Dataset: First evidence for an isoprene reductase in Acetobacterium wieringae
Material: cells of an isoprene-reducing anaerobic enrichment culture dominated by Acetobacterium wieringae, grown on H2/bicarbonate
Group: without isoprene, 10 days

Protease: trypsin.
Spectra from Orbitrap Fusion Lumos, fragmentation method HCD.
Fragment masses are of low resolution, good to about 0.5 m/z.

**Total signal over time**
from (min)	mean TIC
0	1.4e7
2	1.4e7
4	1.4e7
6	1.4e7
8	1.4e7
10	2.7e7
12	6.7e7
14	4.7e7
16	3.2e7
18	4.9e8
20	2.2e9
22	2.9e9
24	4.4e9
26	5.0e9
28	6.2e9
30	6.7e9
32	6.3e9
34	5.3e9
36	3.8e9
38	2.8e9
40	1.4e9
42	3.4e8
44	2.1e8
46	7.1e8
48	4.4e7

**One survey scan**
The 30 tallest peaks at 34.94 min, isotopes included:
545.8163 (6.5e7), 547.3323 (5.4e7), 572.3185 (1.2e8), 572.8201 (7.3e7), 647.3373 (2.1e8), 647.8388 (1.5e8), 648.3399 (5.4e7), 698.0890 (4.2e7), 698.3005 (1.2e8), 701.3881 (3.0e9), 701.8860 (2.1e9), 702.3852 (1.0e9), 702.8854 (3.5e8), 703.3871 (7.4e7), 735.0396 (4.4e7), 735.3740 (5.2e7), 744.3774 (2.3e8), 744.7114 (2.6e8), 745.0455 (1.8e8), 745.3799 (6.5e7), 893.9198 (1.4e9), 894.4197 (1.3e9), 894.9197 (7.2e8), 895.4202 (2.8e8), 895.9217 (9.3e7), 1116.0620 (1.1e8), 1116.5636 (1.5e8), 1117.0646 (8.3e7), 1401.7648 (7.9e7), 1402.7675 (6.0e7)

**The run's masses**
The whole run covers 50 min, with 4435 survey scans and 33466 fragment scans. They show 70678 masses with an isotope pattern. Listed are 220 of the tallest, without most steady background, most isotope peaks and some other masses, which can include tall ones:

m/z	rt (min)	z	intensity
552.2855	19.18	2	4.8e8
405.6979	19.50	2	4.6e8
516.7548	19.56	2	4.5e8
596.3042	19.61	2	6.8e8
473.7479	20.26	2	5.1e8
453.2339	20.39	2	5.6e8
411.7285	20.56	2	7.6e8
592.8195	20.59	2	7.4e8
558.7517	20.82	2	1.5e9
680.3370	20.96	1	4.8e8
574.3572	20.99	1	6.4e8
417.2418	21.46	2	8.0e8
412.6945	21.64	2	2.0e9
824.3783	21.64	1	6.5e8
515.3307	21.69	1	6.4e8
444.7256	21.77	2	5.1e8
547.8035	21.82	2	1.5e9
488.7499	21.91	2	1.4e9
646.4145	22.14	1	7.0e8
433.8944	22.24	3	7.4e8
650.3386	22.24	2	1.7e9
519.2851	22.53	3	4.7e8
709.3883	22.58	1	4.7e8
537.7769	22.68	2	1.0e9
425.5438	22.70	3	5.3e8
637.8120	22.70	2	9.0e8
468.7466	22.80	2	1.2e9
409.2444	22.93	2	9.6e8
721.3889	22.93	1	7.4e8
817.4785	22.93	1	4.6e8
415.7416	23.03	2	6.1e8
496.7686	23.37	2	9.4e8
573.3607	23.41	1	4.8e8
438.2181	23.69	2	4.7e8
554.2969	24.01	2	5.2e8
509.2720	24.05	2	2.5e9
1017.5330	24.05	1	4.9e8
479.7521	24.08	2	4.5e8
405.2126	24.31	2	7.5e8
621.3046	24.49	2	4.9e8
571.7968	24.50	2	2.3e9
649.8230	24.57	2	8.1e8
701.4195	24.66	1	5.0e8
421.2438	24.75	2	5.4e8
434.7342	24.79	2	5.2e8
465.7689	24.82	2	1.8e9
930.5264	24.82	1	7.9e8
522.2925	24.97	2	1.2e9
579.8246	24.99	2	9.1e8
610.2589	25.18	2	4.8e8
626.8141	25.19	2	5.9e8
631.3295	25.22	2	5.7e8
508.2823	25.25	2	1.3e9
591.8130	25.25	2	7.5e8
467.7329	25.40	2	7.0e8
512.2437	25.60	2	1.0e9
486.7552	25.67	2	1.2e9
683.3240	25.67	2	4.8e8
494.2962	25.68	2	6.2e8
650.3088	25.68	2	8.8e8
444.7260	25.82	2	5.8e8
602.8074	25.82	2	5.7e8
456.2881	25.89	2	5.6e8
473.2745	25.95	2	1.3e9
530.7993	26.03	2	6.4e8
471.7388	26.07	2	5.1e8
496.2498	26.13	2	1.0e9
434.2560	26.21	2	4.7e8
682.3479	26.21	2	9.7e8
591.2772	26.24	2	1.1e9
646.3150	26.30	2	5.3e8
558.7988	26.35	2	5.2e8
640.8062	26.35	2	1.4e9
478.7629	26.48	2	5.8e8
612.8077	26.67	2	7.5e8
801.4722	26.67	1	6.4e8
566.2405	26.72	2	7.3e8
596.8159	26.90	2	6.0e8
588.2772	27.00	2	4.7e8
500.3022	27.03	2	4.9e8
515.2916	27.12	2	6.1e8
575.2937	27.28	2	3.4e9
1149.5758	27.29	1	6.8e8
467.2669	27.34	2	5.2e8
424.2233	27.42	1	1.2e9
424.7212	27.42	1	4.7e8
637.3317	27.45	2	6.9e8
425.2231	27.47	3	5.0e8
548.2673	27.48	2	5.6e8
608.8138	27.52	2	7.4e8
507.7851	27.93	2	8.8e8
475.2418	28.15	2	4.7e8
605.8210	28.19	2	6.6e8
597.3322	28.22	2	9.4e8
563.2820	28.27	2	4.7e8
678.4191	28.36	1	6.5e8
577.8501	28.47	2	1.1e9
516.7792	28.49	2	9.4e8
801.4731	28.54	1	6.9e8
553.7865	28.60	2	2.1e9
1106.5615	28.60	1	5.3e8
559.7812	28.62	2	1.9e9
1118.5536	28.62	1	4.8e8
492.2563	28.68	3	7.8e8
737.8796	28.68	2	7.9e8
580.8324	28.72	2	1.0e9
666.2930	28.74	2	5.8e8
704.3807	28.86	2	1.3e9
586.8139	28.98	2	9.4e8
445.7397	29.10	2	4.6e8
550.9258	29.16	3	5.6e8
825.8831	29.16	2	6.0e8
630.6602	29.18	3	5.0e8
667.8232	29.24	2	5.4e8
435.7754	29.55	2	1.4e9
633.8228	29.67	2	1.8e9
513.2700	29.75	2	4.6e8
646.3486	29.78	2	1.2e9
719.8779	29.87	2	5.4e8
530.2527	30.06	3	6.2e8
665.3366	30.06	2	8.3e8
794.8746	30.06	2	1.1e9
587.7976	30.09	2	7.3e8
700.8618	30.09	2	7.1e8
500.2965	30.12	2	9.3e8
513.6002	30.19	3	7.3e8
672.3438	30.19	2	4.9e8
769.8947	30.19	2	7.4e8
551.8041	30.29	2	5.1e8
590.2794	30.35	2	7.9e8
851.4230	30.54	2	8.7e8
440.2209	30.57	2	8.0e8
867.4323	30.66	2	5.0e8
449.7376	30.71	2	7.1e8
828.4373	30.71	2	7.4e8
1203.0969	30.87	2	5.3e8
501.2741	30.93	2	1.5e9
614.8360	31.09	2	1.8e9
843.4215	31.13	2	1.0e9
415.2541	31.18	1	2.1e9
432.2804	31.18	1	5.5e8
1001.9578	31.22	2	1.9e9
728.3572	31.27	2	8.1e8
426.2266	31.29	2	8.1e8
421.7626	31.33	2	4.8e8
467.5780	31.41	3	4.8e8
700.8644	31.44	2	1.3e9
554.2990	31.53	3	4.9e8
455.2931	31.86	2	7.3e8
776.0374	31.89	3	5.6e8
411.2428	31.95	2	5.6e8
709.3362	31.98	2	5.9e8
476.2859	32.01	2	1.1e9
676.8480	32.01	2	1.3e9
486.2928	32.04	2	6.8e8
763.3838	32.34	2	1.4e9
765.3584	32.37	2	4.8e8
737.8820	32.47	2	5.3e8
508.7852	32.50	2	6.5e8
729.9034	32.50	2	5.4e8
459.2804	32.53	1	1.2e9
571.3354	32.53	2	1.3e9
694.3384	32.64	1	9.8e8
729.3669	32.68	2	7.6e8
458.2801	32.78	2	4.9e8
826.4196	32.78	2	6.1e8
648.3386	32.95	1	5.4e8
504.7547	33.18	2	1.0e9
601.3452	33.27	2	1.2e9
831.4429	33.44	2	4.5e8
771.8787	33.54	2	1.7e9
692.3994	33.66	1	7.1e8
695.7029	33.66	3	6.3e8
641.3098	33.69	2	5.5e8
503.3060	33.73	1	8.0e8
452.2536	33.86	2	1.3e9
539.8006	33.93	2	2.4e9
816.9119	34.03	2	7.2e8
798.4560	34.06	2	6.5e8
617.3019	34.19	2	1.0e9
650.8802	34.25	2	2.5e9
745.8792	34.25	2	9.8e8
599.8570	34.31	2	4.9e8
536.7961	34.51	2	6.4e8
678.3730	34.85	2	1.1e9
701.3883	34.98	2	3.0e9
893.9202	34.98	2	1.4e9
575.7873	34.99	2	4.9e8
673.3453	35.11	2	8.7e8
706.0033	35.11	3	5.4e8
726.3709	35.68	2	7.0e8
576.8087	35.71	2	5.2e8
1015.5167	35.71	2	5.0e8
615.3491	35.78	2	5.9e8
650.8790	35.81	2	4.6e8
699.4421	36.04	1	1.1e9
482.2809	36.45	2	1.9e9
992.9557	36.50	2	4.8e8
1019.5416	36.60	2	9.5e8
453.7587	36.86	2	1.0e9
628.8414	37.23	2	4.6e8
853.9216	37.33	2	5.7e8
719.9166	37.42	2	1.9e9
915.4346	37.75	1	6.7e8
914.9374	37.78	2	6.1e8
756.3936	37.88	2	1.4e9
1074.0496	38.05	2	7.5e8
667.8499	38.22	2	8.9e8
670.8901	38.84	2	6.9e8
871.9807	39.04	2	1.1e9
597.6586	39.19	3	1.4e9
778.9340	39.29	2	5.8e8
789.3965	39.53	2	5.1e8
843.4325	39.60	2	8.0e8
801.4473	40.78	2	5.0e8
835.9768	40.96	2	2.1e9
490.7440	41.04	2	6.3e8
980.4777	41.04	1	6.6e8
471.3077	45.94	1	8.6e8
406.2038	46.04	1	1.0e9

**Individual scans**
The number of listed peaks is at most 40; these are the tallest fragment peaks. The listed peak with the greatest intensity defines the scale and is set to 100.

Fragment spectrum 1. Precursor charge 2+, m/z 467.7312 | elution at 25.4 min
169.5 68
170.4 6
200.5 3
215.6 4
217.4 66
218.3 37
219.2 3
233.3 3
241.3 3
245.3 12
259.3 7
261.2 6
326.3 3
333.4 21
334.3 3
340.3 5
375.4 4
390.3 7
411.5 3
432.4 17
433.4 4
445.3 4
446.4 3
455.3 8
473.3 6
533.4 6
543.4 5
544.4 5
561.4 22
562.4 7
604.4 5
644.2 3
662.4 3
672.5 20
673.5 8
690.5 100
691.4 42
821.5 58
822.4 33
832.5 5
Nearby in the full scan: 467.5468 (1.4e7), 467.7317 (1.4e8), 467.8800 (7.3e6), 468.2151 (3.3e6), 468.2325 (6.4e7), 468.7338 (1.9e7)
Fragment ions: 333.4 (y3 +DAK), 432.4 (y4 +V), 561.4 (y5 +E), 690.5 (y6 +E), 821.5 (y7 +M), 411.5 (y7^2+), 245.3 (b2 +LM), 543.4 (y5-H2O), 544.4 (y5-NH3), 672.5 (y6-H2O), 217.4 (a2), 433.4 (y4 13C), 562.4 (y5 13C), 691.4 (y6 13C), 822.4 (y7 13C)
Best match: LMEEVDAK
Reliability: 99%

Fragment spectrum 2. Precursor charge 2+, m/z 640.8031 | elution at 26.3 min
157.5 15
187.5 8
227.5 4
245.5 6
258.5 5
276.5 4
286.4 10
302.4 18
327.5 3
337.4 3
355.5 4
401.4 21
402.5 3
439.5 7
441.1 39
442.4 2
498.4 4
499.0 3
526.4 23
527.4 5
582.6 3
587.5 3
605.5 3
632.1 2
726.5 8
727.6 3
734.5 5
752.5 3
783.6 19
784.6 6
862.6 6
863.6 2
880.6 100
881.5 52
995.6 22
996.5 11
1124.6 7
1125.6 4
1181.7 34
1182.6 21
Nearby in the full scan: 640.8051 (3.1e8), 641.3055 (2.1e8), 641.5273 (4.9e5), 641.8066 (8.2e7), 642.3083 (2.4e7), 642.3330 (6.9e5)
Fragment ions: 276.5 (y2 +EK), 439.5 (y3 +Y), 526.4 (y4 +S), 726.5 (y6 +SI), 783.6 (y7 +G), 880.6 (y8 +P), 441.1 (y8^2+), 995.6 (y9 +D), 1124.6 (y10 +E), 1181.7 (y11 +G), 157.5 (b2 +VG), 286.4 (b3 +E), 401.4 (b4 +D), 498.4 (b5 +P), 862.6 (y8-H2O), 632.1 (precursor-H2O^2+), 402.5 (b4 13C), 784.6 (y7 13C), 881.5 (y8 13C), 996.5 (y9 13C), 1125.6 (y10 13C), 1182.6 (y11 13C)
Best match: VGEDPGSISYEK
Reliability: 99%

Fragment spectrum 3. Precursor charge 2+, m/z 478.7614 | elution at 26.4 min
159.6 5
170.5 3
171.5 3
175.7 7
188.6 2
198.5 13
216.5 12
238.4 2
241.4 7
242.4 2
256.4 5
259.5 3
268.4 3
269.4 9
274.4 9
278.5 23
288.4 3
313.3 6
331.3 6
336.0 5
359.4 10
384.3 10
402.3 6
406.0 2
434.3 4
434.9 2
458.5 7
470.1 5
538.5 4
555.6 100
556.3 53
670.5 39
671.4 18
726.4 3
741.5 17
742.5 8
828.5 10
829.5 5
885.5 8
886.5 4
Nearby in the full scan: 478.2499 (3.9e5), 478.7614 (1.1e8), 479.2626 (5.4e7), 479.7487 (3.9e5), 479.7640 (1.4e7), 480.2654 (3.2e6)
Fragment ions: 288.4 (y2 +IR), 359.4 (y3 +A), 458.5 (y4 +V), 555.6 (y5 +P), 278.5 (y5^2+), 670.5 (y6 +D), 336.0 (y6^2+), 741.5 (y7 +A), 828.5 (y8 +S), 885.5 (y9 +G), 216.5 (b3 +AGS), 402.3 (b5 +AD), 538.5 (y5-NH3), 269.4 (b4-H2O), 384.3 (b5-H2O), 470.1 (precursor-H2O^2+), 671.4 (y6 13C), 742.5 (y7 13C), 829.5 (y8 13C), 886.5 (y9 13C)
Best match: AGSADPVAIR
Reliability: 99%

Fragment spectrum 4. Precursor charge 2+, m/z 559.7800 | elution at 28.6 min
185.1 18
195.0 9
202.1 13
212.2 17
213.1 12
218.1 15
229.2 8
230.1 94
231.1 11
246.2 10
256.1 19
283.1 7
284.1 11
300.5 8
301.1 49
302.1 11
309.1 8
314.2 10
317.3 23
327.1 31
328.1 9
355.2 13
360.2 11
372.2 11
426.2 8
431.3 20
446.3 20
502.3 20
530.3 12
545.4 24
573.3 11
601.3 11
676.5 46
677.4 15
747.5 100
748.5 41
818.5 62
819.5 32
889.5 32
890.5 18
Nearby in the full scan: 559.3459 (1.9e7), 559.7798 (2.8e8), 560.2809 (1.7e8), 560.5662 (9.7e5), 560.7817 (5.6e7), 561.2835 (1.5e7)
Fragment ions: 218.1 (y2 +AK), 317.3 (y3 +V), 446.3 (y4 +E), 545.4 (y5 +V), 676.5 (y6 +M), 747.5 (y7 +A), 818.5 (y8 +A), 889.5 (y9 +A), 502.3 (y10^2+ +N), 230.1 (b2 +DN), 301.1 (b3 +A), 372.2 (b4 +A), 212.2 (b2-H2O), 283.1 (b3-H2O), 284.1 (b3-NH3), 355.2 (b4-NH3), 426.2 (b5-NH3), 202.1 (a2), 677.4 (y6 13C), 748.5 (y7 13C), 819.5 (y8 13C), 890.5 (y9 13C)
Best match: DNAAAMVEVAK
Reliability: 99%

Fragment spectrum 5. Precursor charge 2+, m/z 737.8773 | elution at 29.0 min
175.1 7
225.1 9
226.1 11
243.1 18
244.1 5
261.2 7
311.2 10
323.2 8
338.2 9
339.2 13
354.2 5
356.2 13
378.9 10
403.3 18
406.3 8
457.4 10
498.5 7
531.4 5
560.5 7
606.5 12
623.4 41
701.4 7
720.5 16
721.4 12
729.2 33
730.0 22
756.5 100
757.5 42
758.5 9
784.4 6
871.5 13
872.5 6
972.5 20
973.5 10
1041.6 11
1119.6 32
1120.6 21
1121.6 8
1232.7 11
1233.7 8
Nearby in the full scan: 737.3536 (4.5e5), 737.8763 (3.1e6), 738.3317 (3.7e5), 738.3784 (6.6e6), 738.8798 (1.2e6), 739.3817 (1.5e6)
Fragment ions: 175.1 (y1 +R), 403.3 (y3 +PM), 531.4 (y4 +K), 756.5 (y6 +PQ), 378.9 (y6^2+), 871.5 (y7 +D), 972.5 (y8 +T), 1119.6 (y9 +F), 560.5 (y9^2+), 1232.7 (y10 +I), 243.1 (b2 +QN), 356.2 (b3 +I), 225.1 (b2-H2O), 226.1 (b2-NH3), 338.2 (b3-H2O), 339.2 (b3-NH3), 701.4 (b6-H2O), 729.2 (precursor-H2O^2+), 757.5 (y6 13C), 872.5 (y7 13C), 973.5 (y8 13C), 1120.6 (y9 13C), 1233.7 (y10 13C)
Best match: QNIFTDPQKPMR
Reliability: 99%

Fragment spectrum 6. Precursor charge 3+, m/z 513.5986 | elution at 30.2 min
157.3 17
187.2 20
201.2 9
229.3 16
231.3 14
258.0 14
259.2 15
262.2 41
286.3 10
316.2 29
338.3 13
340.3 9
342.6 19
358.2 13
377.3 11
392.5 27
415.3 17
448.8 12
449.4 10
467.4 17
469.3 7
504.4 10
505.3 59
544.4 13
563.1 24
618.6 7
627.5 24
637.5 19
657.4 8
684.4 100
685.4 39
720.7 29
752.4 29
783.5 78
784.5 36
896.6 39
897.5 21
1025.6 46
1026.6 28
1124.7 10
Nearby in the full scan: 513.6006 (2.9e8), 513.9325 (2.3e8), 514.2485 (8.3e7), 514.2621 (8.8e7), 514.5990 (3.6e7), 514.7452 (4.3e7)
Fragment ions: 262.2 (y2 +SR), 377.3 (y3 +D), 684.4 (y6 +GIH), 783.5 (y7 +V), 392.5 (y7^2+), 896.6 (y8 +I), 448.8 (y8^2+), 1124.7 (y10 +VE), 563.1 (y10^2+), 720.7 (y13^2+ +GEE), 157.3 (b2 +VG), 286.3 (b3 +E), 415.3 (b4 +E), 618.6 (y11-H2O^2+), 342.6 (y9^3+ or y6^2+), 504.4 (b10-H2O^2+ or y9-H2O^2+), 627.5 (y11^2+ or y5), 1025.6 (y9 or b10), 685.4 (y6 13C), 784.5 (y7 13C), 897.5 (y8 13C)
Best match: VGEEVEIVGIHDSR
Reliability: 99%

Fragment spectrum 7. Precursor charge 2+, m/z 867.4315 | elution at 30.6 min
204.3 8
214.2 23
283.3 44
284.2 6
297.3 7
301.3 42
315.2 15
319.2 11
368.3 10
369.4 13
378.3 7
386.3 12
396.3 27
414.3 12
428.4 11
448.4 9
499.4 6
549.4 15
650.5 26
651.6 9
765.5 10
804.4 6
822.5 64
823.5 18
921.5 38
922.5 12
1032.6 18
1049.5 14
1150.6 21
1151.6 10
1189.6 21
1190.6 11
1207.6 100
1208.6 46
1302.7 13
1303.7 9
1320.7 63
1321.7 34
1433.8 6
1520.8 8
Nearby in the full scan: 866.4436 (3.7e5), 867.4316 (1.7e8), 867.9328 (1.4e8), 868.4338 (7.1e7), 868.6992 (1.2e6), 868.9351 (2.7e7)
Fragment ions: 204.3 (y2 +GK), 319.2 (y3 +D), 448.4 (y4 +E), 549.4 (y5 +T), 650.5 (y6 +T), 765.5 (y7 +D), 822.5 (y8 +G), 921.5 (y9 +V), 1049.5 (y10 +Q), 1150.6 (y11 +T), 1207.6 (y12 +G), 1320.7 (y13 +L), 1433.8 (y14 +I), 1520.8 (y15 +S), 214.2 (b2 +VN), 301.3 (b3 +S), 414.3 (b4 +I), 804.4 (y8-H2O), 1032.6 (y10-NH3), 1189.6 (y12-H2O), 1302.7 (y13-H2O), 283.3 (b3-H2O), 396.3 (b4-H2O), 386.3 (a4), 499.4 (a5), 651.6 (y6 13C), 823.5 (y8 13C), 922.5 (y9 13C), 1151.6 (y11 13C), 1208.6 (y12 13C), 1321.7 (y13 13C)
Best match: VNSILGTQVGDTTEDGK
Reliability: 99%

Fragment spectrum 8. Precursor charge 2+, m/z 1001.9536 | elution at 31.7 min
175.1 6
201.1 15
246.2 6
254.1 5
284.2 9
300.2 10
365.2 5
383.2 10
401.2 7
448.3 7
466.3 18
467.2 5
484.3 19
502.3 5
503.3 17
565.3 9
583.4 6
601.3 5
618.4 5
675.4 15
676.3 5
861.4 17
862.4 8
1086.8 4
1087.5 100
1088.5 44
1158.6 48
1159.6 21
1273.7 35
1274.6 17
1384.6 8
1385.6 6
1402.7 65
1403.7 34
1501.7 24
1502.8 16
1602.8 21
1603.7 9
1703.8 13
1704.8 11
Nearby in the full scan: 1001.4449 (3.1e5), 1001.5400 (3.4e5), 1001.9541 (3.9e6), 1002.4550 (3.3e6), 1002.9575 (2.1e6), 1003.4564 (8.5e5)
Fragment ions: 175.1 (y1 +R), 246.2 (y2 +A), 503.3 (y4 +QE), 618.4 (y5 +D), 675.4 (y6 +G), 861.4 (y7 +W), 1087.5 (y9 +PE), 1158.6 (y10 +A), 1273.7 (y11 +D), 1402.7 (y12 +E), 1501.7 (y13 +V), 1602.8 (y14 +T), 1703.8 (y15 +T), 201.1 (b2 +EA), 300.2 (b3 +V), 401.2 (b4 +T), 502.3 (b5 +T), 1384.6 (y12-H2O), 383.2 (b4-H2O), 484.3 (b5-H2O), 583.4 (b6-H2O), 676.3 (y6 13C), 862.4 (y7 13C), 1088.5 (y9 13C), 1159.6 (y10 13C), 1274.6 (y11 13C), 1403.7 (y12 13C), 1502.8 (y13 13C), 1603.7 (y14 13C), 1704.8 (y15 13C)
Best match: EAVTTVEDAPEWGDQEAR
Reliability: 99%

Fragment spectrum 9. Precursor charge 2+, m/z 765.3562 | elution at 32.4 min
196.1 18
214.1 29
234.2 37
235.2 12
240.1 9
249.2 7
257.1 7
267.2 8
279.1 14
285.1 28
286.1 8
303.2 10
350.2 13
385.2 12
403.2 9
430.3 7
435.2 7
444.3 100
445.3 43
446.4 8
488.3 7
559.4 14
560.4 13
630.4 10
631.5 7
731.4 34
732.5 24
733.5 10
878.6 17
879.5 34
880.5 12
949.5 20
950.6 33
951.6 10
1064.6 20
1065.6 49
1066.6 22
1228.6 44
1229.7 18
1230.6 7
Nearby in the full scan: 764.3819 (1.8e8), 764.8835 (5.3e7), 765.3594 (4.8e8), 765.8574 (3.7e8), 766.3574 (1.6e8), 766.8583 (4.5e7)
Fragment ions: 234.2 (y2 +SK), 444.3 (y4 +PI), 559.4 (y5 +D), 630.4 (y6 +A), 731.4 (y7 +T), 878.6 (y8 +F), 949.5 (y9 +A), 1064.6 (y10 +D), 303.2 (b4), 214.1 (b3-H2O), 285.1 (b4-H2O)
Best match: GSSAYDAFTADPISK
Reliability: 99%

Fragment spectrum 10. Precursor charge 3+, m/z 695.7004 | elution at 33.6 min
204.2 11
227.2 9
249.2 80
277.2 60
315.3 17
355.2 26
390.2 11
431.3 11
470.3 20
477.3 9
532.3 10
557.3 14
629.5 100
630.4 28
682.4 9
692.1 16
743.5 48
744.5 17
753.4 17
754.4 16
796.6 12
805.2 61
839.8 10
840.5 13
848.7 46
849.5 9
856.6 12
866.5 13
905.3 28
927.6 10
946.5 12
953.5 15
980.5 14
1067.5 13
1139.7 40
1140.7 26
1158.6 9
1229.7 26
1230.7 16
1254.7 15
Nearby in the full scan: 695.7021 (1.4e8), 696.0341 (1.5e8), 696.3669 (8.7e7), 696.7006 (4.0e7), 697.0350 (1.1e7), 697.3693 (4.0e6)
Fragment ions: 204.2 (y2 +GK), 431.3 (y4 +NL), 532.3 (y5 +T), 629.5 (y6 +P), 315.3 (y6^2+), 743.5 (y7 +N), 856.6 (y8 +L), 927.6 (y9 +A), 1139.7 (y11 +PD), 1254.7 (y12 +D), 692.1 (y13^2+ +K), 805.2 (y15^2+ +PE), 848.7 (y16^2+ +S), 905.3 (y17^2+ +L), 277.2 (b2 +YL), 390.2 (b3 +L), 477.3 (b4 +S), 946.5 (b8), 1158.6 (b10 +PD), 1229.7 (b11 +A), 249.2 (a2), 630.4 (y6 13C), 744.5 (y7 13C), 1140.7 (y11 13C), 1230.7 (b11 13C)
Best match: YLLSPEKDPDALNPTNLGK
Reliability: 99%

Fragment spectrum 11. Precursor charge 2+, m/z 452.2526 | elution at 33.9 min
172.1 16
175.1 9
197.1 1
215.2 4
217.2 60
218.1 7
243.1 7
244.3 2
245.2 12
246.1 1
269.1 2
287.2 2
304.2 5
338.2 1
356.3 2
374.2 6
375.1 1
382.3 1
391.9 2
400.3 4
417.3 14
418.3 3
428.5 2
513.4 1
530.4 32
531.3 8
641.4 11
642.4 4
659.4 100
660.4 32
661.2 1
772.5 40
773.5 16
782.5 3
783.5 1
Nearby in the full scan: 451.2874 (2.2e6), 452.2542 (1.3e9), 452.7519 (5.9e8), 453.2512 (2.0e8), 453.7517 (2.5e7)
Fragment ions: 175.1 (y1 +R), 304.2 (y2 +E), 417.3 (y3 +L), 530.4 (y4 +I), 659.4 (y5 +E), 772.5 (y6 +L), 245.2 (b2 +ML), 374.2 (b3 +E), 400.3 (y3-NH3), 641.4 (y5-H2O), 356.3 (b3-H2O), 217.2 (a2), 375.1 (b3 13C), 418.3 (y3 13C), 531.3 (y4 13C), 660.4 (y5 13C), 773.5 (y6 13C)
Best match: MLEILER
Reliability: 99%

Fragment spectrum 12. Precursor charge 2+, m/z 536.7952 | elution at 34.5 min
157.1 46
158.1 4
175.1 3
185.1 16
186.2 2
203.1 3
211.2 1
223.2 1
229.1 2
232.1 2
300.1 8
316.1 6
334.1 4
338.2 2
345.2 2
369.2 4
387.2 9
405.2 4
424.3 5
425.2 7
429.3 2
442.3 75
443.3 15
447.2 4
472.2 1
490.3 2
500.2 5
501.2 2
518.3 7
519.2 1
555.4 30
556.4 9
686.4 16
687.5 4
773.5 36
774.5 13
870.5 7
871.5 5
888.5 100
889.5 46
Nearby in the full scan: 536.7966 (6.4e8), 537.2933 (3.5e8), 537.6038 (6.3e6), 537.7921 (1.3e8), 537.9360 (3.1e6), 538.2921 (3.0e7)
Fragment ions: 175.1 (y1 +R), 232.1 (y2 +G), 345.2 (y3 +I), 442.3 (y4 +P), 555.4 (y5 +I), 686.4 (y6 +M), 773.5 (y7 +S), 888.5 (y8 +D), 185.1 (b2 +AI), 300.1 (b3 +D), 387.2 (b4 +S), 518.3 (b5 +M), 424.3 (y4-H2O), 425.2 (y4-NH3), 369.2 (b4-H2O), 500.2 (b5-H2O), 157.1 (a2), 443.3 (y4 13C), 519.2 (b5 13C), 556.4 (y5 13C), 687.5 (y6 13C), 774.5 (y7 13C), 889.5 (y8 13C)
Best match: AIDSMIPIGR
Reliability: 99%

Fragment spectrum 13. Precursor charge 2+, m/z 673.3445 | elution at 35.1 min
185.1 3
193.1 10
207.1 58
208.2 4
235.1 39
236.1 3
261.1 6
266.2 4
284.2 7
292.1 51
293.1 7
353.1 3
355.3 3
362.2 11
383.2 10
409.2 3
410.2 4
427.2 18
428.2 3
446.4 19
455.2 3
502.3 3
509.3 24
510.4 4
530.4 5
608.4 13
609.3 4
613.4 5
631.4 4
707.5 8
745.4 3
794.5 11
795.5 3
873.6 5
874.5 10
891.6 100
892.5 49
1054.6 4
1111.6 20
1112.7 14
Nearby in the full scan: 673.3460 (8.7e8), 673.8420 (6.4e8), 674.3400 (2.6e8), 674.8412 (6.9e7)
Fragment ions: 261.1 (y2 +NK), 362.2 (y3 +T), 509.3 (y4 +F), 608.4 (y5 +V), 707.5 (y6 +V), 794.5 (y7 +S), 891.6 (y8 +P), 446.4 (y8^2+), 1054.6 (y9 +Y), 1111.6 (y10 +G), 235.1 (b2 +SF), 292.1 (b3 +G), 455.2 (b4 +Y), 873.6 (y8-H2O), 874.5 (y8-NH3), 207.1 (a2), 427.2 (a4), 510.4 (y4 13C), 609.3 (y5 13C), 795.5 (y7 13C), 892.5 (y8 13C), 1112.7 (y10 13C)
Best match: SFGYPSVVFTNK
Reliability: 99%

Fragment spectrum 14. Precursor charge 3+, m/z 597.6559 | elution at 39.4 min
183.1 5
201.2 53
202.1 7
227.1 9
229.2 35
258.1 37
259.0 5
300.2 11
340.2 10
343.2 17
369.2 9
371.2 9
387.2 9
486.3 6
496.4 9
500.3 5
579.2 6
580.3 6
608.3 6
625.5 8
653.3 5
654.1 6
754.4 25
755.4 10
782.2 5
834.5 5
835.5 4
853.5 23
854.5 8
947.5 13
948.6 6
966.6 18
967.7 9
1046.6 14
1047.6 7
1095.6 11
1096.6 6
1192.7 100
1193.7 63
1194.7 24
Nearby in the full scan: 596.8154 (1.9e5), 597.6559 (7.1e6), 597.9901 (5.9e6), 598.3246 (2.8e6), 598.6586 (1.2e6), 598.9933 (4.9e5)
Fragment ions: 496.4 (y4), 625.5 (y5 +E), 754.4 (y6 +E), 853.5 (y7 +V), 966.6 (y8 +L), 1095.6 (y9 +E), 1192.7 (y10 +P), 653.3 (y11^2+ +I), 782.2 (y14^2+ +AAD), 229.2 (b2 +VE), 300.2 (b3 +A), 371.2 (b4 +A), 486.3 (b5 +D), 608.3 (y5-NH3), 201.2 (a2), 343.2 (a4), 755.4 (y6 13C), 854.5 (y7 13C), 967.7 (y8 13C), 1096.6 (y9 13C), 1193.7 (y10 13C)
Best match: VEAADIPELVEEHLVK
Reliability: 99%

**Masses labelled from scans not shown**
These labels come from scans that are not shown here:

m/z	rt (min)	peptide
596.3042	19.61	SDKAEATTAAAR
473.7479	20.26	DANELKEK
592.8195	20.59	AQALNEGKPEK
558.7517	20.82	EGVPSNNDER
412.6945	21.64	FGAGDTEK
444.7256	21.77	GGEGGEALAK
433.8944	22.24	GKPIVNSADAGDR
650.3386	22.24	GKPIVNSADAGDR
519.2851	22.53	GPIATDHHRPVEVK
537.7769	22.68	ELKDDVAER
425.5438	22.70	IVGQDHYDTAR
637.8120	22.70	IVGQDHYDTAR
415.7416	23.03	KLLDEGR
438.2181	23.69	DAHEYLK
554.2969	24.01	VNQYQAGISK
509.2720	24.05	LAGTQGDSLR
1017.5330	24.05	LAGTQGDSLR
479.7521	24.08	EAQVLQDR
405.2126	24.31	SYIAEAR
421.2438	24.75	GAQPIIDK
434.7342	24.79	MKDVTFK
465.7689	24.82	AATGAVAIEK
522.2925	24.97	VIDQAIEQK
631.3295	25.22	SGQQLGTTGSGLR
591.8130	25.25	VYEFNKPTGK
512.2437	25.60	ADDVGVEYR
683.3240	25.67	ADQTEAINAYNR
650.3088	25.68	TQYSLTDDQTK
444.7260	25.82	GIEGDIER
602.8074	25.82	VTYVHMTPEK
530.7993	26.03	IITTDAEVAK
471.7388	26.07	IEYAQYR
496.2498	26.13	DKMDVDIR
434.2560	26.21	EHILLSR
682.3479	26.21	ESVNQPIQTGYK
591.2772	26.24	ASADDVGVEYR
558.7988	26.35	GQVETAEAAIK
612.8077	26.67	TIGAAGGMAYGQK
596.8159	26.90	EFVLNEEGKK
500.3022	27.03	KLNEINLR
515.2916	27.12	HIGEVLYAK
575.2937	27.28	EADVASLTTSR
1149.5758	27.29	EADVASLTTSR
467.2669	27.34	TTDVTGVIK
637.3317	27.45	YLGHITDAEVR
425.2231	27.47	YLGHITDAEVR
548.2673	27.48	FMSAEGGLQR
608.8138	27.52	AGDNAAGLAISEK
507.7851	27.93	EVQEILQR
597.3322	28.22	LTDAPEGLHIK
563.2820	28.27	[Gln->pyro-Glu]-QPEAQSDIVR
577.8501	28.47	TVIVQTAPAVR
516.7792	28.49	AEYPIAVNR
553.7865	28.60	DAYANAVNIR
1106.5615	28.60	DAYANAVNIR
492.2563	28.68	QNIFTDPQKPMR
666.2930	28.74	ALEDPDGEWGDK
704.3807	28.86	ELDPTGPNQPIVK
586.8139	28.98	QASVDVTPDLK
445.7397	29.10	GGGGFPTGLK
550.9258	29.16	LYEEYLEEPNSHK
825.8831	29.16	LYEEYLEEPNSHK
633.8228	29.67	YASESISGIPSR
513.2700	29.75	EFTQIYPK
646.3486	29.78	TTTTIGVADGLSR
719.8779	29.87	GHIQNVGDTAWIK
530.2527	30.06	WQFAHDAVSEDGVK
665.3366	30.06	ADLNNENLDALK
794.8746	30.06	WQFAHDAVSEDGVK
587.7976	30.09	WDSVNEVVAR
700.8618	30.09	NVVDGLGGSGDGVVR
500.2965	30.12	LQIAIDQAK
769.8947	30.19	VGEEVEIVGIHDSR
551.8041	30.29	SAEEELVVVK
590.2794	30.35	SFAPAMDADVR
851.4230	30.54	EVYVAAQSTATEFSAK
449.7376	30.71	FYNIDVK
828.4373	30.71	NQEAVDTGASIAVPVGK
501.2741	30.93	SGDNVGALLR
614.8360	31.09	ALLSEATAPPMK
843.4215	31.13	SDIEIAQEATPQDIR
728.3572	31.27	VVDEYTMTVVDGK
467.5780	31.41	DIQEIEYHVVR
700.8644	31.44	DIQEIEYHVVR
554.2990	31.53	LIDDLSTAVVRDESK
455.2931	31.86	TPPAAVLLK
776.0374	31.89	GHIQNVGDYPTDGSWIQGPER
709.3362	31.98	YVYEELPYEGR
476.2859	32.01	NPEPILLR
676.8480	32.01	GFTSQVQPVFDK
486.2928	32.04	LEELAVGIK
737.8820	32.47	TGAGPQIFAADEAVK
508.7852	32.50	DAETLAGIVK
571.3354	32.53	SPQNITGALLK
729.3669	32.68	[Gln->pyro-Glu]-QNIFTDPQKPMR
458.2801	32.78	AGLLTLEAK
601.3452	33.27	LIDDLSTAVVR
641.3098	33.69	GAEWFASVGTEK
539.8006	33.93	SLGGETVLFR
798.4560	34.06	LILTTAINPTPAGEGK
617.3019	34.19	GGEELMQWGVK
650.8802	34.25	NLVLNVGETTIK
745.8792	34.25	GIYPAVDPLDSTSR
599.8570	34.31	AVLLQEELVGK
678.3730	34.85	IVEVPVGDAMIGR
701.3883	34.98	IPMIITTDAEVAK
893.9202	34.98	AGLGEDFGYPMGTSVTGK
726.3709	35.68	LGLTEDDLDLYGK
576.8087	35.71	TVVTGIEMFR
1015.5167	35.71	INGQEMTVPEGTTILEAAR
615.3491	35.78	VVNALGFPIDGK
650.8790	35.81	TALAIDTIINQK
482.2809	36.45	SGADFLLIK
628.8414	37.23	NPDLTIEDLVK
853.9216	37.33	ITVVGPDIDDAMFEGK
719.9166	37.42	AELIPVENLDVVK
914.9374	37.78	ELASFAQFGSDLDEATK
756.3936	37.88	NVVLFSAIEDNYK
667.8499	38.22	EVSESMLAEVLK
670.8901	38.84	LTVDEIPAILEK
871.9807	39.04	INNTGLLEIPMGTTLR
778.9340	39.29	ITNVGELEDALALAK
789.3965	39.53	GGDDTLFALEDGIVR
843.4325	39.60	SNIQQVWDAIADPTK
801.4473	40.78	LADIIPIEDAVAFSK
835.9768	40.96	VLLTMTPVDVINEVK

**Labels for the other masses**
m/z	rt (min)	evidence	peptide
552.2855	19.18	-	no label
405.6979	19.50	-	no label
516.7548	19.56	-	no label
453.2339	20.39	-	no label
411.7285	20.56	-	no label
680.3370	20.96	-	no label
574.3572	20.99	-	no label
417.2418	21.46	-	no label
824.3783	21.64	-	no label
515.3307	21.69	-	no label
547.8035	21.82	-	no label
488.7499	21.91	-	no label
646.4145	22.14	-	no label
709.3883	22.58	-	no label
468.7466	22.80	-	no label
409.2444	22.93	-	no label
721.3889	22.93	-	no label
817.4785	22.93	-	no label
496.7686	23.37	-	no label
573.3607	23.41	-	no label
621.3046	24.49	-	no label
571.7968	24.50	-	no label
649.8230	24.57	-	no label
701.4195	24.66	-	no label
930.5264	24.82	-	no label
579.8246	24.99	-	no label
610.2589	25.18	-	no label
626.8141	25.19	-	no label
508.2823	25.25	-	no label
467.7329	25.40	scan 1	LMEEVDAK
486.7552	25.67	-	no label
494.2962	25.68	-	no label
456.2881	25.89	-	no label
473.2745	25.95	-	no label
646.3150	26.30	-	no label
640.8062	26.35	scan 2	VGEDPGSISYEK
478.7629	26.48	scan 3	AGSADPVAIR
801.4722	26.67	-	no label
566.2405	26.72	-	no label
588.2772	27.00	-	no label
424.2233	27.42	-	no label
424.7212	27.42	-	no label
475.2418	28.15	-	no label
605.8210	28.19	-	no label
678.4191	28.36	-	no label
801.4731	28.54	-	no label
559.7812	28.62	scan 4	DNAAAMVEVAK
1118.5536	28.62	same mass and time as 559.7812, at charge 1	DNAAAMVEVAK
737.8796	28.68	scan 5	QNIFTDPQKPMR
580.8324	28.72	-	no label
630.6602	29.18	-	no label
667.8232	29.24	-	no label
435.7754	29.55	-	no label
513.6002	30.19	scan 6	VGEEVEIVGIHDSR
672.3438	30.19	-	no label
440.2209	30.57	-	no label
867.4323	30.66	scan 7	VNSILGTQVGDTTEDGK
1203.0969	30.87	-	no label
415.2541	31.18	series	probably an ethoxylated polymer, in a series with steps of C2H4O
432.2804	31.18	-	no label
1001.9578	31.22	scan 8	EAVTTVEDAPEWGDQEAR
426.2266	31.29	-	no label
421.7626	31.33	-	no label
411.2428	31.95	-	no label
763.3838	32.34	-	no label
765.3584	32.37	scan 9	GSSAYDAFTADPISK
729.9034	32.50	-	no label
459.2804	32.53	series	probably an ethoxylated polymer, in a series with steps of C2H4O
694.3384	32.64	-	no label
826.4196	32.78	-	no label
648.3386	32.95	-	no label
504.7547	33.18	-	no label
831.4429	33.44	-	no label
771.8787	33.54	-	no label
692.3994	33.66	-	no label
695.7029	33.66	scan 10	YLLSPEKDPDALNPTNLGK
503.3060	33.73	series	probably an ethoxylated polymer, in a series with steps of C2H4O
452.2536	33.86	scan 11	MLEILER
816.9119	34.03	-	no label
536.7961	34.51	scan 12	AIDSMIPIGR
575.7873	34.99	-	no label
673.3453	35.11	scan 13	SFGYPSVVFTNK
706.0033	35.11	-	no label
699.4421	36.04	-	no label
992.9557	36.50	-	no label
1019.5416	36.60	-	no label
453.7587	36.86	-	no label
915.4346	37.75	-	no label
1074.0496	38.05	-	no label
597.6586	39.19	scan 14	VEAADIPELVEEHLVK
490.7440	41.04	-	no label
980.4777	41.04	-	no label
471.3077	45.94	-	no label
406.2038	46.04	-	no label